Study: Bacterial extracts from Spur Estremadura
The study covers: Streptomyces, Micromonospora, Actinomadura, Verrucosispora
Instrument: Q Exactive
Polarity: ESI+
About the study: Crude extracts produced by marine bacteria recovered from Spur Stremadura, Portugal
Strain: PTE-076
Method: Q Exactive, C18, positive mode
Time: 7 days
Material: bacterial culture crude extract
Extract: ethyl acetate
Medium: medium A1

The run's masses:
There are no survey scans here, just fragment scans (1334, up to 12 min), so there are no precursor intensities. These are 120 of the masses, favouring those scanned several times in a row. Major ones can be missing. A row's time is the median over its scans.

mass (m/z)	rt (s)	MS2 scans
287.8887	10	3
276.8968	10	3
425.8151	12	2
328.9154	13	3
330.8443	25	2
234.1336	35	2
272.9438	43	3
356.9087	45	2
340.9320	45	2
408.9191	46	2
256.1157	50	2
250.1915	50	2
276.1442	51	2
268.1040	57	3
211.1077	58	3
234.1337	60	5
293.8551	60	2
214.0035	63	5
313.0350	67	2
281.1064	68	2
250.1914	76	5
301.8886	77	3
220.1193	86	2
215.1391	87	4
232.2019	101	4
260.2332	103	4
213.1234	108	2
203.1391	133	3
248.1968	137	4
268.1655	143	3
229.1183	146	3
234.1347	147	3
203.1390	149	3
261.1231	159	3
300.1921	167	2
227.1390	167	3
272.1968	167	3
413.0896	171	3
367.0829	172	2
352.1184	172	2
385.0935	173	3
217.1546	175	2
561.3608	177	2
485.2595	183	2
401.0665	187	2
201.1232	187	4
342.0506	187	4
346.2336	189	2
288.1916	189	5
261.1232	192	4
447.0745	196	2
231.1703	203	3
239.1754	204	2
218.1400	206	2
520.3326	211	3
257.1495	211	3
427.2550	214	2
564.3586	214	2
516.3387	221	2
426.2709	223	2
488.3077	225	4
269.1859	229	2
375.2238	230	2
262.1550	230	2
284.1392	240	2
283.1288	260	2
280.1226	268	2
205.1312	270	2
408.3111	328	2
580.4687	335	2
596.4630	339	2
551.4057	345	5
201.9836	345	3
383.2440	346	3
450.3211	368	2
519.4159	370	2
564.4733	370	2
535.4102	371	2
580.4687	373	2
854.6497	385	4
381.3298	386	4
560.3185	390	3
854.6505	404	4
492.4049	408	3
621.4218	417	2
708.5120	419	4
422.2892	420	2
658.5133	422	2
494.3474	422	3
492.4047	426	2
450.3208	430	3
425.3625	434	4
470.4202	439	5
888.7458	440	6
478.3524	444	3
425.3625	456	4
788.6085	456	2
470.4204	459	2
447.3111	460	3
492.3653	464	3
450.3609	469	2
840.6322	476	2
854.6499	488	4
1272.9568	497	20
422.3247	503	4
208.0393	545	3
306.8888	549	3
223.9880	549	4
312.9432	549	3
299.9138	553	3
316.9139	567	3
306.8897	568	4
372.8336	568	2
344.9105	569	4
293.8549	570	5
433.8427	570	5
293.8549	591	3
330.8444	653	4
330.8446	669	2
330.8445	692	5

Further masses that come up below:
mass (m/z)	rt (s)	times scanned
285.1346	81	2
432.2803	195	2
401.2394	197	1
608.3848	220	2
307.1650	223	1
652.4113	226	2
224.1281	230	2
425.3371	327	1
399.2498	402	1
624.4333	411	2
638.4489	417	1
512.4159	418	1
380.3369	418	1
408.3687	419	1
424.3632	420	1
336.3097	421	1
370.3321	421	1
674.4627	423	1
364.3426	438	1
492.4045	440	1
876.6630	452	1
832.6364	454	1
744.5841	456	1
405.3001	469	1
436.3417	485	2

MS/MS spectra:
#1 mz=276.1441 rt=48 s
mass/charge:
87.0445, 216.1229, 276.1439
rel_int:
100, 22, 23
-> [M+H]+ of C12H21NO6, probably 2-[bis(2-acetyloxyethyl)amino]ethyl acetate, CC(=O)OCCN(CCOC(C)=O)CCOC(C)=O.
Chance of each structure for C12H21NO6 [M+H]+: 2-[bis(2-acetyloxyethyl)amino]ethyl acetate, CC(=O)OCCN(CCOC(C)=O)CCOC(C)=O 0.76; something else 0.24
Peaks: 87.0445: C4H7O2+ from *CCOC(C)=O; 216.1229: C10H18NO4+ from *CCN(CCOC(C)=O)CCOC(C)=O; 276.1439: C12H22NO6+ precursor

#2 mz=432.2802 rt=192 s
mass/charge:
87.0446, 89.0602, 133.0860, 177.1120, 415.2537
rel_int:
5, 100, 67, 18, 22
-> [M+NH4]+ of C18H38O10, probably Nonaethylene glycol, OCCOCCOCCOCCOCCOCCOCCOCCOCCO.
Chance of each structure for C18H38O10 [M+NH4]+: Nonaethylene glycol, OCCOCCOCCOCCOCCOCCOCCOCCOCCO 0.88; something else 0.12
Peaks: 87.0446: C4H7O2+; 89.0602: C4H9O2+ from *CCOCCO; 133.0860: C6H13O3+ from *CCOCCOCCO; 177.1120: C8H17O4+ from *CCOCCOCCOCCO; 415.2537: C18H39O10+ (loss of NH3)

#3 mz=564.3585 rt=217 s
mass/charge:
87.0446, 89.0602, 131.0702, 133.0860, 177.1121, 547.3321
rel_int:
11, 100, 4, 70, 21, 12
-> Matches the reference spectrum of dodecaethylene glycol. Formula C24H50O13, ion [M+NH4]+, structure OCCOCCOCCOCCOCCOCCOCCOCCOCCOCCOCCOCCO. No standard was run, so an isomer is possible.
Peaks: 87.0446: C4H7O2+; 89.0602: C4H9O2+ from *CCOCCO; 131.0702: C6H11O3+; 133.0860: C6H13O3+ from *CCOCCOCCO; 177.1121: C8H17O4+ from *CCOCCOCCOCCO; 547.3321: C24H51O13+ (loss of NH3)

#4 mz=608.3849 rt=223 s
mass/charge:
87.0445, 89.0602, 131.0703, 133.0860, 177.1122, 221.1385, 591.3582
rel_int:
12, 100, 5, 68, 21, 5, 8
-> C26H54O14, [M+NH4]+: HO-PEG13-OH or an isomer (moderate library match). O(CCOCCO)CCOCCOCCOCCOCCOCCOCCOCCOCCOCCOCCO.
Peaks: 87.0445: C4H7O2+; 89.0602: C4H9O2+; 133.0860: C6H13O3+; 177.1122: C8H17O4+; 221.1385: C10H21O5+

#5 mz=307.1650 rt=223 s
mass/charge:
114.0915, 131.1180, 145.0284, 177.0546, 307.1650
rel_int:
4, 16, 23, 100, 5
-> Level 2: N-(4-acetamidobutyl)-3-(4-hydroxy-3-methoxyphenyl)prop-2-enamide | C16H22N2O4 | [M+H]+ | COc1cc(C=CC(=O)NCCCCNC(C)=O)ccc1O Stereochemistry is not determined.
Peaks: 114.0915: C6H12NO+ from *CCCCNC(C)=O; 131.1180: C6H15N2O+ from *NCCCCNC(C)=O; 145.0284: C9H5O2+ (loss of C7H18N2O2); 177.0546: C10H9O3+ feruloyl acylium; 307.1650: C16H23N2O4+ precursor

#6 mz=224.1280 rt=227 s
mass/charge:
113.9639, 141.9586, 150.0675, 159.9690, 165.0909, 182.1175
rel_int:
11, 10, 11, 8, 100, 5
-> Level 3: C12H17NO3 | [M+H]+ | N-acetyl homoveratrylamine or isomer | N(CCc1ccc(OC)c(OC)c1)C(C)=O.
Peaks: 150.0675: C9H10O2+•; 165.0909: C10H13O2+ (loss of C2H5NO); 182.1175: C10H16NO2+ (loss of C2H2O)

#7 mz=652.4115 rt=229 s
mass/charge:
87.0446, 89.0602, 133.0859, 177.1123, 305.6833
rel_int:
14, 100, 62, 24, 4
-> Level 3: C28H58O15 | [M+NH4]+ | HO-PEG14-OH or isomer | O(CCOCCOCCO)CCOCCOCCOCCOCCOCCOCCOCCOCCOCCOCCO.
Peaks: 87.0446: C4H7O2+; 89.0602: C4H9O2+; 133.0859: C6H13O3+; 177.1123: C8H17O4+

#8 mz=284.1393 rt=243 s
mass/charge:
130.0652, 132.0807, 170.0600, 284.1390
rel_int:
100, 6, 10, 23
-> Putatively cyclo(L-Trp-L-Pro) (C16H17N3O2, [M+H]+): O=C1NC(Cc2c[nH]c3ccccc23)C(=O)N2CCCC12 Stereochemistry is not determined.
Peaks: 130.0652: C9H8N+ indolylmethyl (quinolinium); 132.0807: C9H10N+ from *Cc1c[nH]c2ccccc12; 170.0600: C11H8NO+ (loss of C5H10N2O); 284.1390: C16H18N3O2+ precursor

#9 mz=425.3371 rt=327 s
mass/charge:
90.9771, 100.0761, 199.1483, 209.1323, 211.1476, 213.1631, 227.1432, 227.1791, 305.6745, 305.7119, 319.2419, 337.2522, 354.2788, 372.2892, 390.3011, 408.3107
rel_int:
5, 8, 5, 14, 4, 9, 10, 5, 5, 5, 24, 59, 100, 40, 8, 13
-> Tentatively CC(CCC(N)=O)C1CCC2C3C(O)CC4CC(O)CCC4(C)C3CC(O)C12C (C24H41NO4, [M+NH4]+).
Chance of each structure for C24H41NO4 [M+NH4]+: CC(CCC(N)=O)C1CCC2C3C(O)CC4CC(O)CCC4(C)C3CC(O)C12C 0.57; something else 0.43
Peaks: 100.0761: C5H10NO+; 199.1483: C15H19+; 209.1323: C16H17+; 211.1476: C16H19+; 213.1631: C16H21+; 227.1432: C16H19O+; 227.1791: C17H23+; 354.2788: C24H36NO+; 372.2892: C24H38NO2+ (loss of 2 H2O + NH3); 390.3011: C24H40NO3+ (loss of H2O + NH3); 408.3107: C24H42NO4+ (loss of NH3)

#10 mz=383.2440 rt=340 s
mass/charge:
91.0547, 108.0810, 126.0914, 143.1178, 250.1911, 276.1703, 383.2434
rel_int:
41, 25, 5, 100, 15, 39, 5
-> [M+H]+ of C22H30N4O2, probably 1-benzyl-3-[6-(benzylcarbamoylamino)hexyl]urea, O=C(NCCCCCCNC(=O)NCc1ccccc1)NCc1ccccc1.
Chance of each structure for C22H30N4O2 [M+H]+: 1-benzyl-3-[6-(benzylcarbamoylamino)hexyl]urea, O=C(NCCCCCCNC(=O)NCc1ccccc1)NCc1ccccc1 0.74; something else 0.26
Peaks: 91.0547: C7H7+ benzyl/tropylium; 108.0810: C7H10N+ from *NCc1ccccc1; 126.0914: C7H12NO+; 143.1178: C7H15N2O+; 250.1911: C14H24N3O+ from *NCCCCCCNC(=O)NCc1ccccc1; 276.1703: C15H22N3O2+ from *C(=O)NCCCCCCNC(=O)NCc1ccccc1; 383.2434: C22H31N4O2+ precursor

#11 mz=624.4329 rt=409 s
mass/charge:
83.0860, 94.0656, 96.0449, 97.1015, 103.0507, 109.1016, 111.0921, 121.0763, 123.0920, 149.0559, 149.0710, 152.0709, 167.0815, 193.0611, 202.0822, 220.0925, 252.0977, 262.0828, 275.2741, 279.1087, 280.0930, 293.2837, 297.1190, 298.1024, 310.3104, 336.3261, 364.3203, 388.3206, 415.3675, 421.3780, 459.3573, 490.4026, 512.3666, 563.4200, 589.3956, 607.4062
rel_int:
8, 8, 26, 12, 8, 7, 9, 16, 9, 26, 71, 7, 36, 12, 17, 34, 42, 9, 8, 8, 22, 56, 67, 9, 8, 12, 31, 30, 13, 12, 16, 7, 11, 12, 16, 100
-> [M+NH4]+ of C32H54N4O7; a weak lead is Rakicidin A, C=C1C=CC(=O)N(C)CC(=O)NC(C(O)C(N)=O)C(=O)OC(C(C)CCCCCCCCCCCC(C)C)C(C)C(=O)N1 or something close to it.
Chance of each structure for C32H54N4O7 [M+NH4]+: Rakicidin A, C=C1C=CC(=O)N(C)CC(=O)NC(C(O)C(N)=O)C(=O)OC(C(C)CCCCCCCCCCCC(C)C)C(C)C(=O)N1 0.29; Rakicidin H, C=C1C=CC(=O)N(C)CC(=O)NC(C(O)C(N)=O)C(=O)OC(C(C)CCCCCCCCCCCCCC)C(C)C(=O)N1 0.13; C=C1C=CC(=O)N(C)CC(=O)NC(C(O)C(N)=O)C(=O)OC(C(C)CCCCCCCCCCCCC(C)C)CC(=O)N1 0.06; something else 0.52
Peaks: 83.0860: C6H11+; 94.0656: C6H8N+; 96.0449: C5H6NO+; 97.1015: C7H13+; 103.0507: C3H7N2O2+; 109.1016: C8H13+; 111.0921: C6H11N2+; 121.0763: C7H9N2+; 123.0920: C7H11N2+; 149.0559: C4H9N2O4+; 149.0710: C8H9N2O+; 152.0709: C8H10NO2+; 167.0815: C8H11N2O2+; 193.0611: C9H9N2O3+; 202.0822: C7H12N3O4+; 220.0925: C7H14N3O5+; 252.0977: C11H14N3O4+; 262.0828: C12H12N3O4+; 275.2741: C20H35+; 279.1087: C12H15N4O4+; 280.0930: C12H14N3O5+; 293.2837: C20H37O+; 297.1190: C12H17N4O5+; 298.1024: C12H16N3O6+; 310.3104: C20H40NO+; 336.3261: C22H42NO+; 364.3203: C23H42NO2+; 388.3206: C25H42NO2+; 415.3675: C27H47N2O+; 421.3780: C26H49N2O2+; 459.3573: C28H47N2O3+ (loss of C4H11N3O4); 589.3956: C32H53N4O6+ (loss of H2O + NH3); 607.4062: C32H55N4O7+ (loss of NH3)

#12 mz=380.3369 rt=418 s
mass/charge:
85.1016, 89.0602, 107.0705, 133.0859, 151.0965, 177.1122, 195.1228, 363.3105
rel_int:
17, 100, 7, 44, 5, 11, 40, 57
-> Likely 3,6,9,12-Tetraoxatetracosan-1-ol, CCCCCCCCCCCCOCCOCCOCCOCCO or a close isomer (C20H42O5, [M+NH4]+).
Peaks: 85.1016: C6H13+; 107.0705: C4H11O3+; 151.0965: C6H15O4+; 195.1228: C8H19O5+ (loss of C12H27N); 363.3105: C20H43O5+ (loss of NH3)

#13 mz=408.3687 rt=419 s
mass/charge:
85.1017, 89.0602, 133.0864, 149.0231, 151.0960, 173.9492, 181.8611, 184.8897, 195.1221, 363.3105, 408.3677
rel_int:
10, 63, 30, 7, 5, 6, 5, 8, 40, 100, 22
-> [M+NH4]+ of C22H46O5; a weak lead is 2-[2-[2-(2-tetradecoxyethoxy)ethoxy]ethoxy]ethanol, CCCCCCCCCCCCCCOCCOCCOCCOCCO or something close to it.
Peaks: 85.1017: C6H13+; 151.0960: C6H15O4+; 195.1221: C8H19O5+; 363.3105: C20H43O5+ (loss of C2H7N); 408.3677: C22H50NO5+ precursor

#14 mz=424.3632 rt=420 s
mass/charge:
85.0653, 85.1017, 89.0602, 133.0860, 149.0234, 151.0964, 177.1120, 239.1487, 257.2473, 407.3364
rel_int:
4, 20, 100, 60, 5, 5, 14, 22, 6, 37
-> [M+NH4]+ of C22H46O6; a weak lead is Laureth-5, CCCCCCCCCCCCOCCOCCOCCOCCOCCO or something close to it.
Peaks: 85.0653: C5H9O+; 85.1017: C6H13+; 151.0964: C6H15O4+; 239.1487: C10H23O6+ (loss of C12H27N); 407.3364: C22H47O6+ (loss of NH3)

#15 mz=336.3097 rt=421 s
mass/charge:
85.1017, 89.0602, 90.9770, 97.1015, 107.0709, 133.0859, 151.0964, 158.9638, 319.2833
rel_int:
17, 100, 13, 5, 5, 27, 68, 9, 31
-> [M+NH4]+ of C18H38O4; a weak lead is Triethylene Glycol Monododecyl Ether, CCCCCCCCCCCCOCCOCCOCCO or something close to it. Class: Organooxygen compounds.
Peaks: 85.1017: C6H13+; 97.1015: C7H13+; 107.0709: C4H11O3+; 151.0964: C6H15O4+ (loss of C12H27N); 319.2833: C18H39O4+ (loss of NH3)

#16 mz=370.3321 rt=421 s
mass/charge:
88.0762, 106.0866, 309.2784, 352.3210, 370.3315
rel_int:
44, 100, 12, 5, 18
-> Probably FA 18:1 amide of diethanolamine, C22H43NO3, as [M+H]+.
Peaks: 88.0762: C4H10NO+; 106.0866: C4H12NO2+; 309.2784: C20H37O2+ (loss of C2H7NO); 352.3210: C22H42NO2+ (loss of H2O); 370.3315: C22H44NO3+ precursor

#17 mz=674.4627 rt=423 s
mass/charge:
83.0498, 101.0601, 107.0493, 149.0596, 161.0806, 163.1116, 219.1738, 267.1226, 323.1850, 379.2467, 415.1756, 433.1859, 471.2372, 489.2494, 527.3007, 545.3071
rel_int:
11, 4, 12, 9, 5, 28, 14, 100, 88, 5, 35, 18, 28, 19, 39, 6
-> [M+NH4]+ of C39H60O8, probably CC(C)(C)c1cc(CCC(=O)OCC(CO)(CO)COC(=O)CCc2cc(C(C)(C)C)c(O)c(C(C)(C)C)c2)cc(C(C)(C)C)c1O.
Chance of each structure for C39H60O8 [M+NH4]+: CC(C)(C)c1cc(CCC(=O)OCC(CO)(CO)COC(=O)CCc2cc(C(C)(C)C)c(O)c(C(C)(C)C)c2)cc(C(C)(C)C)c1O 0.77; something else 0.23
Peaks: 83.0498: C5H7O+; 101.0601: C5H9O2+; 107.0493: C7H7O+ hydroxybenzyl; 149.0596: C9H9O2+; 161.0806: C7H13O4+; 163.1116: C11H15O+; 219.1738: C15H23O+ from *Cc1cc(C(C)(C)C)c(O)c(C(C)(C)C)c1; 267.1226: C14H19O5+; 323.1850: C18H27O5+; 379.2467: C22H35O5+; 433.1859: C23H29O8+; 489.2494: C27H37O8+ (loss of C12H27N)

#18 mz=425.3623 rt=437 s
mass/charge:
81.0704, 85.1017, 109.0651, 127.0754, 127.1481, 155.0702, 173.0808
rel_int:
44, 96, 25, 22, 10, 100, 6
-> [M+H]+ of C26H48O4, probably DINCH, CC(C)CCCCCCOC(=O)C1CCCCC1C(=O)OCCCCCCC(C)C.
Chance of each structure for C26H48O4 [M+H]+: DINCH, CC(C)CCCCCCOC(=O)C1CCCCC1C(=O)OCCCCCCC(C)C 0.82; dinonyl cyclohexane-1,2-dicarboxylate, CCCCCCCCCOC(=O)C1CCCCC1C(=O)OCCCCCCCCC 0.04; something else 0.14
Peaks: 81.0704: C6H9+; 85.1017: C6H13+ from *CCCC(C)C; 109.0651: C7H9O+; 127.0754: C7H11O2+; 127.1481: C9H19+ from *CCCCCCC(C)C; 155.0702: C8H11O3+; 173.0808: C8H13O4+

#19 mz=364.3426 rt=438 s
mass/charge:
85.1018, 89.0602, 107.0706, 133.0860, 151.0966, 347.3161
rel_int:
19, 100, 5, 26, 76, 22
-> [M+NH4]+ of C20H42O4; a weak lead is 2-[2-(2-tetradecoxyethoxy)ethoxy]ethanol, CCCCCCCCCCCCCCOCCOCCOCCO or something close to it.
Peaks: 85.1018: C6H13+; 107.0706: C4H11O3+; 151.0966: C6H15O4+; 347.3161: C20H43O4+ (loss of NH3)

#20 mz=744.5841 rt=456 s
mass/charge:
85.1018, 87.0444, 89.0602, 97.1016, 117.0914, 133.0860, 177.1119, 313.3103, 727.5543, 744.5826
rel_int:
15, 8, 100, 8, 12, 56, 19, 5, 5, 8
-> [M+NH4]+ of C38H78O12; a weak lead is CCCCCCCCCCCCCCCCOCCOCCOCCOCCOCCOCCOCCOCCOCCOCCOCCO or something close to it. Class: Organooxygen compounds.
Peaks: 85.1018: C6H13+; 87.0444: C4H7O2+; 89.0602: C4H9O2+; 97.1016: C7H13+; 117.0914: C6H13O2+; 133.0860: C6H13O3+; 177.1119: C8H17O4+; 313.3103: C20H41O2+; 727.5543: C38H79O12+ (loss of NH3); 744.5826: C38H82NO12+ precursor

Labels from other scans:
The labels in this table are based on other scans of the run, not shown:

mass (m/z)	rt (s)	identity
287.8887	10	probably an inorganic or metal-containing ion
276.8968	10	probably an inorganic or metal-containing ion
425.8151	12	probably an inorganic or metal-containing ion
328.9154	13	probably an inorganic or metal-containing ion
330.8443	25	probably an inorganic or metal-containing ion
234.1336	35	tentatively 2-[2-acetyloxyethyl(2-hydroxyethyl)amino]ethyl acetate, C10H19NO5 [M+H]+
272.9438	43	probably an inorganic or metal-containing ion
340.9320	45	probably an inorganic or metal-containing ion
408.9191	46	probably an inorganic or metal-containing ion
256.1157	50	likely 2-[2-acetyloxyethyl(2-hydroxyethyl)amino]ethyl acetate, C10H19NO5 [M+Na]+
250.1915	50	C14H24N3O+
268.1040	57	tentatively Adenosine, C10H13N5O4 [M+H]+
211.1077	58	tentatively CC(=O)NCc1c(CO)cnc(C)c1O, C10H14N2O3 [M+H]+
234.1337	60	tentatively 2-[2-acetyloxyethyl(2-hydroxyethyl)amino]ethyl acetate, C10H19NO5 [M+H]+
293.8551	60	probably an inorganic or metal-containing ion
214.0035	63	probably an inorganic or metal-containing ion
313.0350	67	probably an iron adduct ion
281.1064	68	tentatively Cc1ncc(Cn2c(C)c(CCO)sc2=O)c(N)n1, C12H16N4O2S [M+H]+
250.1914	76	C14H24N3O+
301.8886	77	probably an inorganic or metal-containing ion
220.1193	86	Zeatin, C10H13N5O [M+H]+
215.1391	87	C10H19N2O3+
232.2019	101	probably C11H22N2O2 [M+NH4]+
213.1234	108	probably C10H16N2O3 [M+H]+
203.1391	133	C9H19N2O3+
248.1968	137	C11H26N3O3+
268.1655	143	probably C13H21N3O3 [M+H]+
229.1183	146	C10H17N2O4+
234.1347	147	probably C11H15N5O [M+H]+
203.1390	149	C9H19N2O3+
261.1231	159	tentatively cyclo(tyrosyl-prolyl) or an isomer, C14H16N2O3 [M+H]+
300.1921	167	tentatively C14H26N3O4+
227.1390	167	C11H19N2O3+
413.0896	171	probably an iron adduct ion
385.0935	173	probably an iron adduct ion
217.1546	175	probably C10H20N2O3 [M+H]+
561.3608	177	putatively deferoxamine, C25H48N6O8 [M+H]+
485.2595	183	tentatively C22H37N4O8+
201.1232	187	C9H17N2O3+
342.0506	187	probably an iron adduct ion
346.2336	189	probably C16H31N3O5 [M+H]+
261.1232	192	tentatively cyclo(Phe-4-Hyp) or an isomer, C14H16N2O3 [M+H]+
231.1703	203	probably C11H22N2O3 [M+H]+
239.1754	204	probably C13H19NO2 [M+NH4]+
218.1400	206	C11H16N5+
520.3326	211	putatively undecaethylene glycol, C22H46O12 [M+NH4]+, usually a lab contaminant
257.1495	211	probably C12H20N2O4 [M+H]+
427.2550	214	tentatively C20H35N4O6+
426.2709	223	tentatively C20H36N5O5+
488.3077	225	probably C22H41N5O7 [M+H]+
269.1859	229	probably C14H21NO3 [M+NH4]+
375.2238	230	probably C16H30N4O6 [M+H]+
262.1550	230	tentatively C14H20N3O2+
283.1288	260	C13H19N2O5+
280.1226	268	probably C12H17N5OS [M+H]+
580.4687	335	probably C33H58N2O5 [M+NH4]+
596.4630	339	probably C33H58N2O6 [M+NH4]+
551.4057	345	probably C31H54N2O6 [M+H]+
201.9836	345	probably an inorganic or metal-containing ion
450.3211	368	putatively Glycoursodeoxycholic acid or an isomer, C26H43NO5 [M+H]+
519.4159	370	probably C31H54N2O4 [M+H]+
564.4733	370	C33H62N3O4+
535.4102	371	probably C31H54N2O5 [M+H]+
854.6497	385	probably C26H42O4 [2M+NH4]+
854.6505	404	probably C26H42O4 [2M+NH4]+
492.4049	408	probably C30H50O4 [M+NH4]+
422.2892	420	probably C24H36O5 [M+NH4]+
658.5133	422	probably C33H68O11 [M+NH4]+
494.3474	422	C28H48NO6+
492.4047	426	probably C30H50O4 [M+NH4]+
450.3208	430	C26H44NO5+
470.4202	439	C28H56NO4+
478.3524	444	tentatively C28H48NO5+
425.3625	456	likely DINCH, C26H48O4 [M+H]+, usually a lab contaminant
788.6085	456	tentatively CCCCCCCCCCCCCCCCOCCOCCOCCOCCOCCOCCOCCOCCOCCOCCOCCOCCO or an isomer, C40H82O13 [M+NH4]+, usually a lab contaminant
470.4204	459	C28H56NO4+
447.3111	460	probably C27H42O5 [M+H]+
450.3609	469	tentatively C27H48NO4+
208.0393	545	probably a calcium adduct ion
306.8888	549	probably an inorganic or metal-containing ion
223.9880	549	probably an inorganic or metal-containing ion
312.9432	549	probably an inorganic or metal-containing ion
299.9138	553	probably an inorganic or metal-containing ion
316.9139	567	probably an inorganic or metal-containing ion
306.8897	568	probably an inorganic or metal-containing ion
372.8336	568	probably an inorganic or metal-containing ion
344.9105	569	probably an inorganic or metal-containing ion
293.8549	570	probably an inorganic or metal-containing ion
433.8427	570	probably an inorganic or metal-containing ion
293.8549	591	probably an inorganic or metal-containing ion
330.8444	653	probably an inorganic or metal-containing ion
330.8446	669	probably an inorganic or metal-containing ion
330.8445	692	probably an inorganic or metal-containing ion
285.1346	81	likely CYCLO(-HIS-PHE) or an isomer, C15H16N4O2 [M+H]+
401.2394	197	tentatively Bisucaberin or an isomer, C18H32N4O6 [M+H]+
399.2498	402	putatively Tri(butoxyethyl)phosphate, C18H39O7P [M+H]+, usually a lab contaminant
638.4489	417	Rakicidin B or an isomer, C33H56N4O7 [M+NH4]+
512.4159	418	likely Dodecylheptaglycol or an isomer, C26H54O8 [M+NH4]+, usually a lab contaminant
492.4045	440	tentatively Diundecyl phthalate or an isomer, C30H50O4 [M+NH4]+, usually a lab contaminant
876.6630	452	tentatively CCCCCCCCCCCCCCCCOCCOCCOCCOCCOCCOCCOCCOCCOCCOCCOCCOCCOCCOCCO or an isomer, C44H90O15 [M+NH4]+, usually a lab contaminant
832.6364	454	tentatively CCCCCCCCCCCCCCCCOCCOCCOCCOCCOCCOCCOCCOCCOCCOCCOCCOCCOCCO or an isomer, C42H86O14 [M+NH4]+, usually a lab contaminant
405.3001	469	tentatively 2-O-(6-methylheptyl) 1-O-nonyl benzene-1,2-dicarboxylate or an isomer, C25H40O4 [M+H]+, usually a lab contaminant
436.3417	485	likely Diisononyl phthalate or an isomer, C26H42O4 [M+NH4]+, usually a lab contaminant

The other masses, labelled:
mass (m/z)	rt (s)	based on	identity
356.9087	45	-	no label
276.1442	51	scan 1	likely 2-[bis(2-acetyloxyethyl)amino]ethyl acetate, C12H21NO6 [M+H]+, usually a lab contaminant
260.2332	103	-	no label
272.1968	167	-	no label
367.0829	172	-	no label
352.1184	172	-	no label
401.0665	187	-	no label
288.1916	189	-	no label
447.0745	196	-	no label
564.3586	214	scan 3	putatively dodecaethylene glycol, C24H50O13 [M+NH4]+, usually a lab contaminant
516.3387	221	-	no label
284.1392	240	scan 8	putatively cyclo(L-Trp-L-Pro), C16H17N3O2 [M+H]+
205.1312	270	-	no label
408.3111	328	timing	probably [M+H]+ of the molecule that gives 425.3371 (C24H41NO4)
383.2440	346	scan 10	likely 1-benzyl-3-[6-(benzylcarbamoylamino)hexyl]urea, C22H30N4O2 [M+H]+, usually a lab contaminant
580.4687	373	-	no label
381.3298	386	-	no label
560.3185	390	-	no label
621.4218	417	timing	probably [M+H]+ of the molecule that gives 638.4489 (Rakicidin B or an isomer)
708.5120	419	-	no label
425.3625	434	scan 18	likely DINCH, C26H48O4 [M+H]+, usually a lab contaminant
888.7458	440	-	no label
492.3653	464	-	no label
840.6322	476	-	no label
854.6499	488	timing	probably [2M+NH4]+ of the molecule that gives 436.3417 (likely Diisononyl phthalate or an isomer), usually a lab contaminant
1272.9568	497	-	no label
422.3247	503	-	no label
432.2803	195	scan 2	likely Nonaethylene glycol, C18H38O10 [M+NH4]+, usually a lab contaminant
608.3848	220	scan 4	tentatively HO-PEG13-OH or an isomer, C26H54O14 [M+NH4]+, usually a lab contaminant
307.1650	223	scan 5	putatively N-(4-acetamidobutyl)-3-(4-hydroxy-3-methoxyphenyl)prop-2-enamide, C16H22N2O4 [M+H]+
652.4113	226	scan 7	tentatively HO-PEG14-OH or an isomer, C28H58O15 [M+NH4]+, usually a lab contaminant
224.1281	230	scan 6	tentatively N-acetyl homoveratrylamine or an isomer, C12H17NO3 [M+H]+
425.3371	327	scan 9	tentatively CC(CCC(N)=O)C1CCC2C3C(O)CC4CC(O)CCC4(C)C3CC(O)C12C, C24H41NO4 [M+NH4]+
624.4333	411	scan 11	tentatively Rakicidin A or an isomer, C32H54N4O7 [M+NH4]+
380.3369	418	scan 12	likely 3,6,9,12-Tetraoxatetracosan-1-ol or an isomer, C20H42O5 [M+NH4]+, usually a lab contaminant
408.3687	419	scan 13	tentatively 2-[2-[2-(2-tetradecoxyethoxy)ethoxy]ethoxy]ethanol or an isomer, C22H46O5 [M+NH4]+, usually a lab contaminant
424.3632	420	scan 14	tentatively Laureth-5 or an isomer, C22H46O6 [M+NH4]+, usually a lab contaminant
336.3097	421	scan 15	tentatively Triethylene Glycol Monododecyl Ether or an isomer, C18H38O4 [M+NH4]+, usually a lab contaminant
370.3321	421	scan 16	likely FA 18:1 amide of diethanolamine, C22H43NO3 [M+H]+, usually a lab contaminant
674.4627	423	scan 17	likely CC(C)(C)c1cc(CCC(=O)OCC(CO)(CO)COC(=O)CCc2cc(C(C)(C)C)c(O)c(C(C)(C)C)c2)cc(C(C)(C)C)c1O, C39H60O8 [M+NH4]+, usually a lab contaminant
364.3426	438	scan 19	tentatively 2-[2-(2-tetradecoxyethoxy)ethoxy]ethanol or an isomer, C20H42O4 [M+NH4]+, usually a lab contaminant
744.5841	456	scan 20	tentatively CCCCCCCCCCCCCCCCOCCOCCOCCOCCOCCOCCOCCOCCOCCOCCOCCO or an isomer, C38H78O12 [M+NH4]+, usually a lab contaminant

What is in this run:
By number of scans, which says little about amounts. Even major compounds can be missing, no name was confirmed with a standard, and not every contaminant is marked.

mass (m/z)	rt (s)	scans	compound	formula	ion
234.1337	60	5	tentatively 2-[2-acetyloxyethyl(2-hydroxyethyl)amino]ethyl acetate	C10H19NO5	[M+H]+
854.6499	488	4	likely Diisononyl phthalate or an isomer, usually a lab contaminant	C26H42O4	probably [2M+NH4]+
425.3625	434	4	likely DINCH, usually a lab contaminant	C26H48O4	[M+H]+
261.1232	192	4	tentatively cyclo(Phe-4-Hyp) or an isomer	C14H16N2O3	[M+H]+
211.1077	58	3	tentatively CC(=O)NCc1c(CO)cnc(C)c1O	C10H14N2O3	[M+H]+
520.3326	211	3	putatively undecaethylene glycol, usually a lab contaminant	C22H46O12	[M+NH4]+
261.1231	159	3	tentatively cyclo(tyrosyl-prolyl) or an isomer	C14H16N2O3	[M+H]+
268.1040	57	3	tentatively Adenosine	C10H13N5O4	[M+H]+
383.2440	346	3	likely 1-benzyl-3-[6-(benzylcarbamoylamino)hexyl]urea, usually a lab contaminant	C22H30N4O2	[M+H]+
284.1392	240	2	putatively cyclo(L-Trp-L-Pro)	C16H17N3O2	[M+H]+
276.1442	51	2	likely 2-[bis(2-acetyloxyethyl)amino]ethyl acetate, usually a lab contaminant	C12H21NO6	[M+H]+
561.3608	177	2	putatively deferoxamine	C25H48N6O8	[M+H]+
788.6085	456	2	tentatively CCCCCCCCCCCCCCCCOCCOCCOCCOCCOCCOCCOCCOCCOCCOCCOCCOCCO or an isomer, usually a lab contaminant	C40H82O13	[M+NH4]+
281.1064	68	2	tentatively Cc1ncc(Cn2c(C)c(CCO)sc2=O)c(N)n1	C12H16N4O2S	[M+H]+
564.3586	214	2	putatively dodecaethylene glycol, usually a lab contaminant	C24H50O13	[M+NH4]+
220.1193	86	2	Zeatin	C10H13N5O	[M+H]+
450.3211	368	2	putatively Glycoursodeoxycholic acid or an isomer	C26H43NO5	[M+H]+
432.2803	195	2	likely Nonaethylene glycol, usually a lab contaminant	C18H38O10	[M+NH4]+
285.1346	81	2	likely CYCLO(-HIS-PHE) or an isomer	C15H16N4O2	[M+H]+
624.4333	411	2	tentatively Rakicidin A or an isomer	C32H54N4O7	[M+NH4]+
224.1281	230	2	tentatively N-acetyl homoveratrylamine or an isomer	C12H17NO3	[M+H]+
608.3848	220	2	tentatively HO-PEG13-OH or an isomer, usually a lab contaminant	C26H54O14	[M+NH4]+
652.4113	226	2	tentatively HO-PEG14-OH or an isomer, usually a lab contaminant	C28H58O15	[M+NH4]+
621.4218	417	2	Rakicidin B or an isomer	C33H56N4O7	probably [M+H]+
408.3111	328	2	tentatively CC(CCC(N)=O)C1CCC2C3C(O)CC4CC(O)CCC4(C)C3CC(O)C12C	C24H41NO4	probably [M+H]+
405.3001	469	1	tentatively 2-O-(6-methylheptyl) 1-O-nonyl benzene-1,2-dicarboxylate or an isomer, usually a lab contaminant	C25H40O4	[M+H]+
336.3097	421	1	tentatively Triethylene Glycol Monododecyl Ether or an isomer, usually a lab contaminant	C18H38O4	[M+NH4]+
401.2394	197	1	tentatively Bisucaberin or an isomer	C18H32N4O6	[M+H]+
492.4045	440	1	tentatively Diundecyl phthalate or an isomer, usually a lab contaminant	C30H50O4	[M+NH4]+
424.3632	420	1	tentatively Laureth-5 or an isomer, usually a lab contaminant	C22H46O6	[M+NH4]+
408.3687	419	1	tentatively 2-[2-[2-(2-tetradecoxyethoxy)ethoxy]ethoxy]ethanol or an isomer, usually a lab contaminant	C22H46O5	[M+NH4]+
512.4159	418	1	likely Dodecylheptaglycol or an isomer, usually a lab contaminant	C26H54O8	[M+NH4]+
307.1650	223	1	putatively N-(4-acetamidobutyl)-3-(4-hydroxy-3-methoxyphenyl)prop-2-enamide	C16H22N2O4	[M+H]+
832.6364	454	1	tentatively CCCCCCCCCCCCCCCCOCCOCCOCCOCCOCCOCCOCCOCCOCCOCCOCCOCCOCCO or an isomer, usually a lab contaminant	C42H86O14	[M+NH4]+
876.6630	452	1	tentatively CCCCCCCCCCCCCCCCOCCOCCOCCOCCOCCOCCOCCOCCOCCOCCOCCOCCOCCOCCO or an isomer, usually a lab contaminant	C44H90O15	[M+NH4]+
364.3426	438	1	tentatively 2-[2-(2-tetradecoxyethoxy)ethoxy]ethanol or an isomer, usually a lab contaminant	C20H42O4	[M+NH4]+
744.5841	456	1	tentatively CCCCCCCCCCCCCCCCOCCOCCOCCOCCOCCOCCOCCOCCOCCOCCOCCO or an isomer, usually a lab contaminant	C38H78O12	[M+NH4]+
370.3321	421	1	likely FA 18:1 amide of diethanolamine, usually a lab contaminant	C22H43NO3	[M+H]+
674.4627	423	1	likely CC(C)(C)c1cc(CCC(=O)OCC(CO)(CO)COC(=O)CCc2cc(C(C)(C)C)c(O)c(C(C)(C)C)c2)cc(C(C)(C)C)c1O, usually a lab contaminant	C39H60O8	[M+NH4]+
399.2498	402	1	putatively Tri(butoxyethyl)phosphate, usually a lab contaminant	C18H39O7P	[M+H]+
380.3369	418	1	likely 3,6,9,12-Tetraoxatetracosan-1-ol or an isomer, usually a lab contaminant	C20H42O5	[M+NH4]+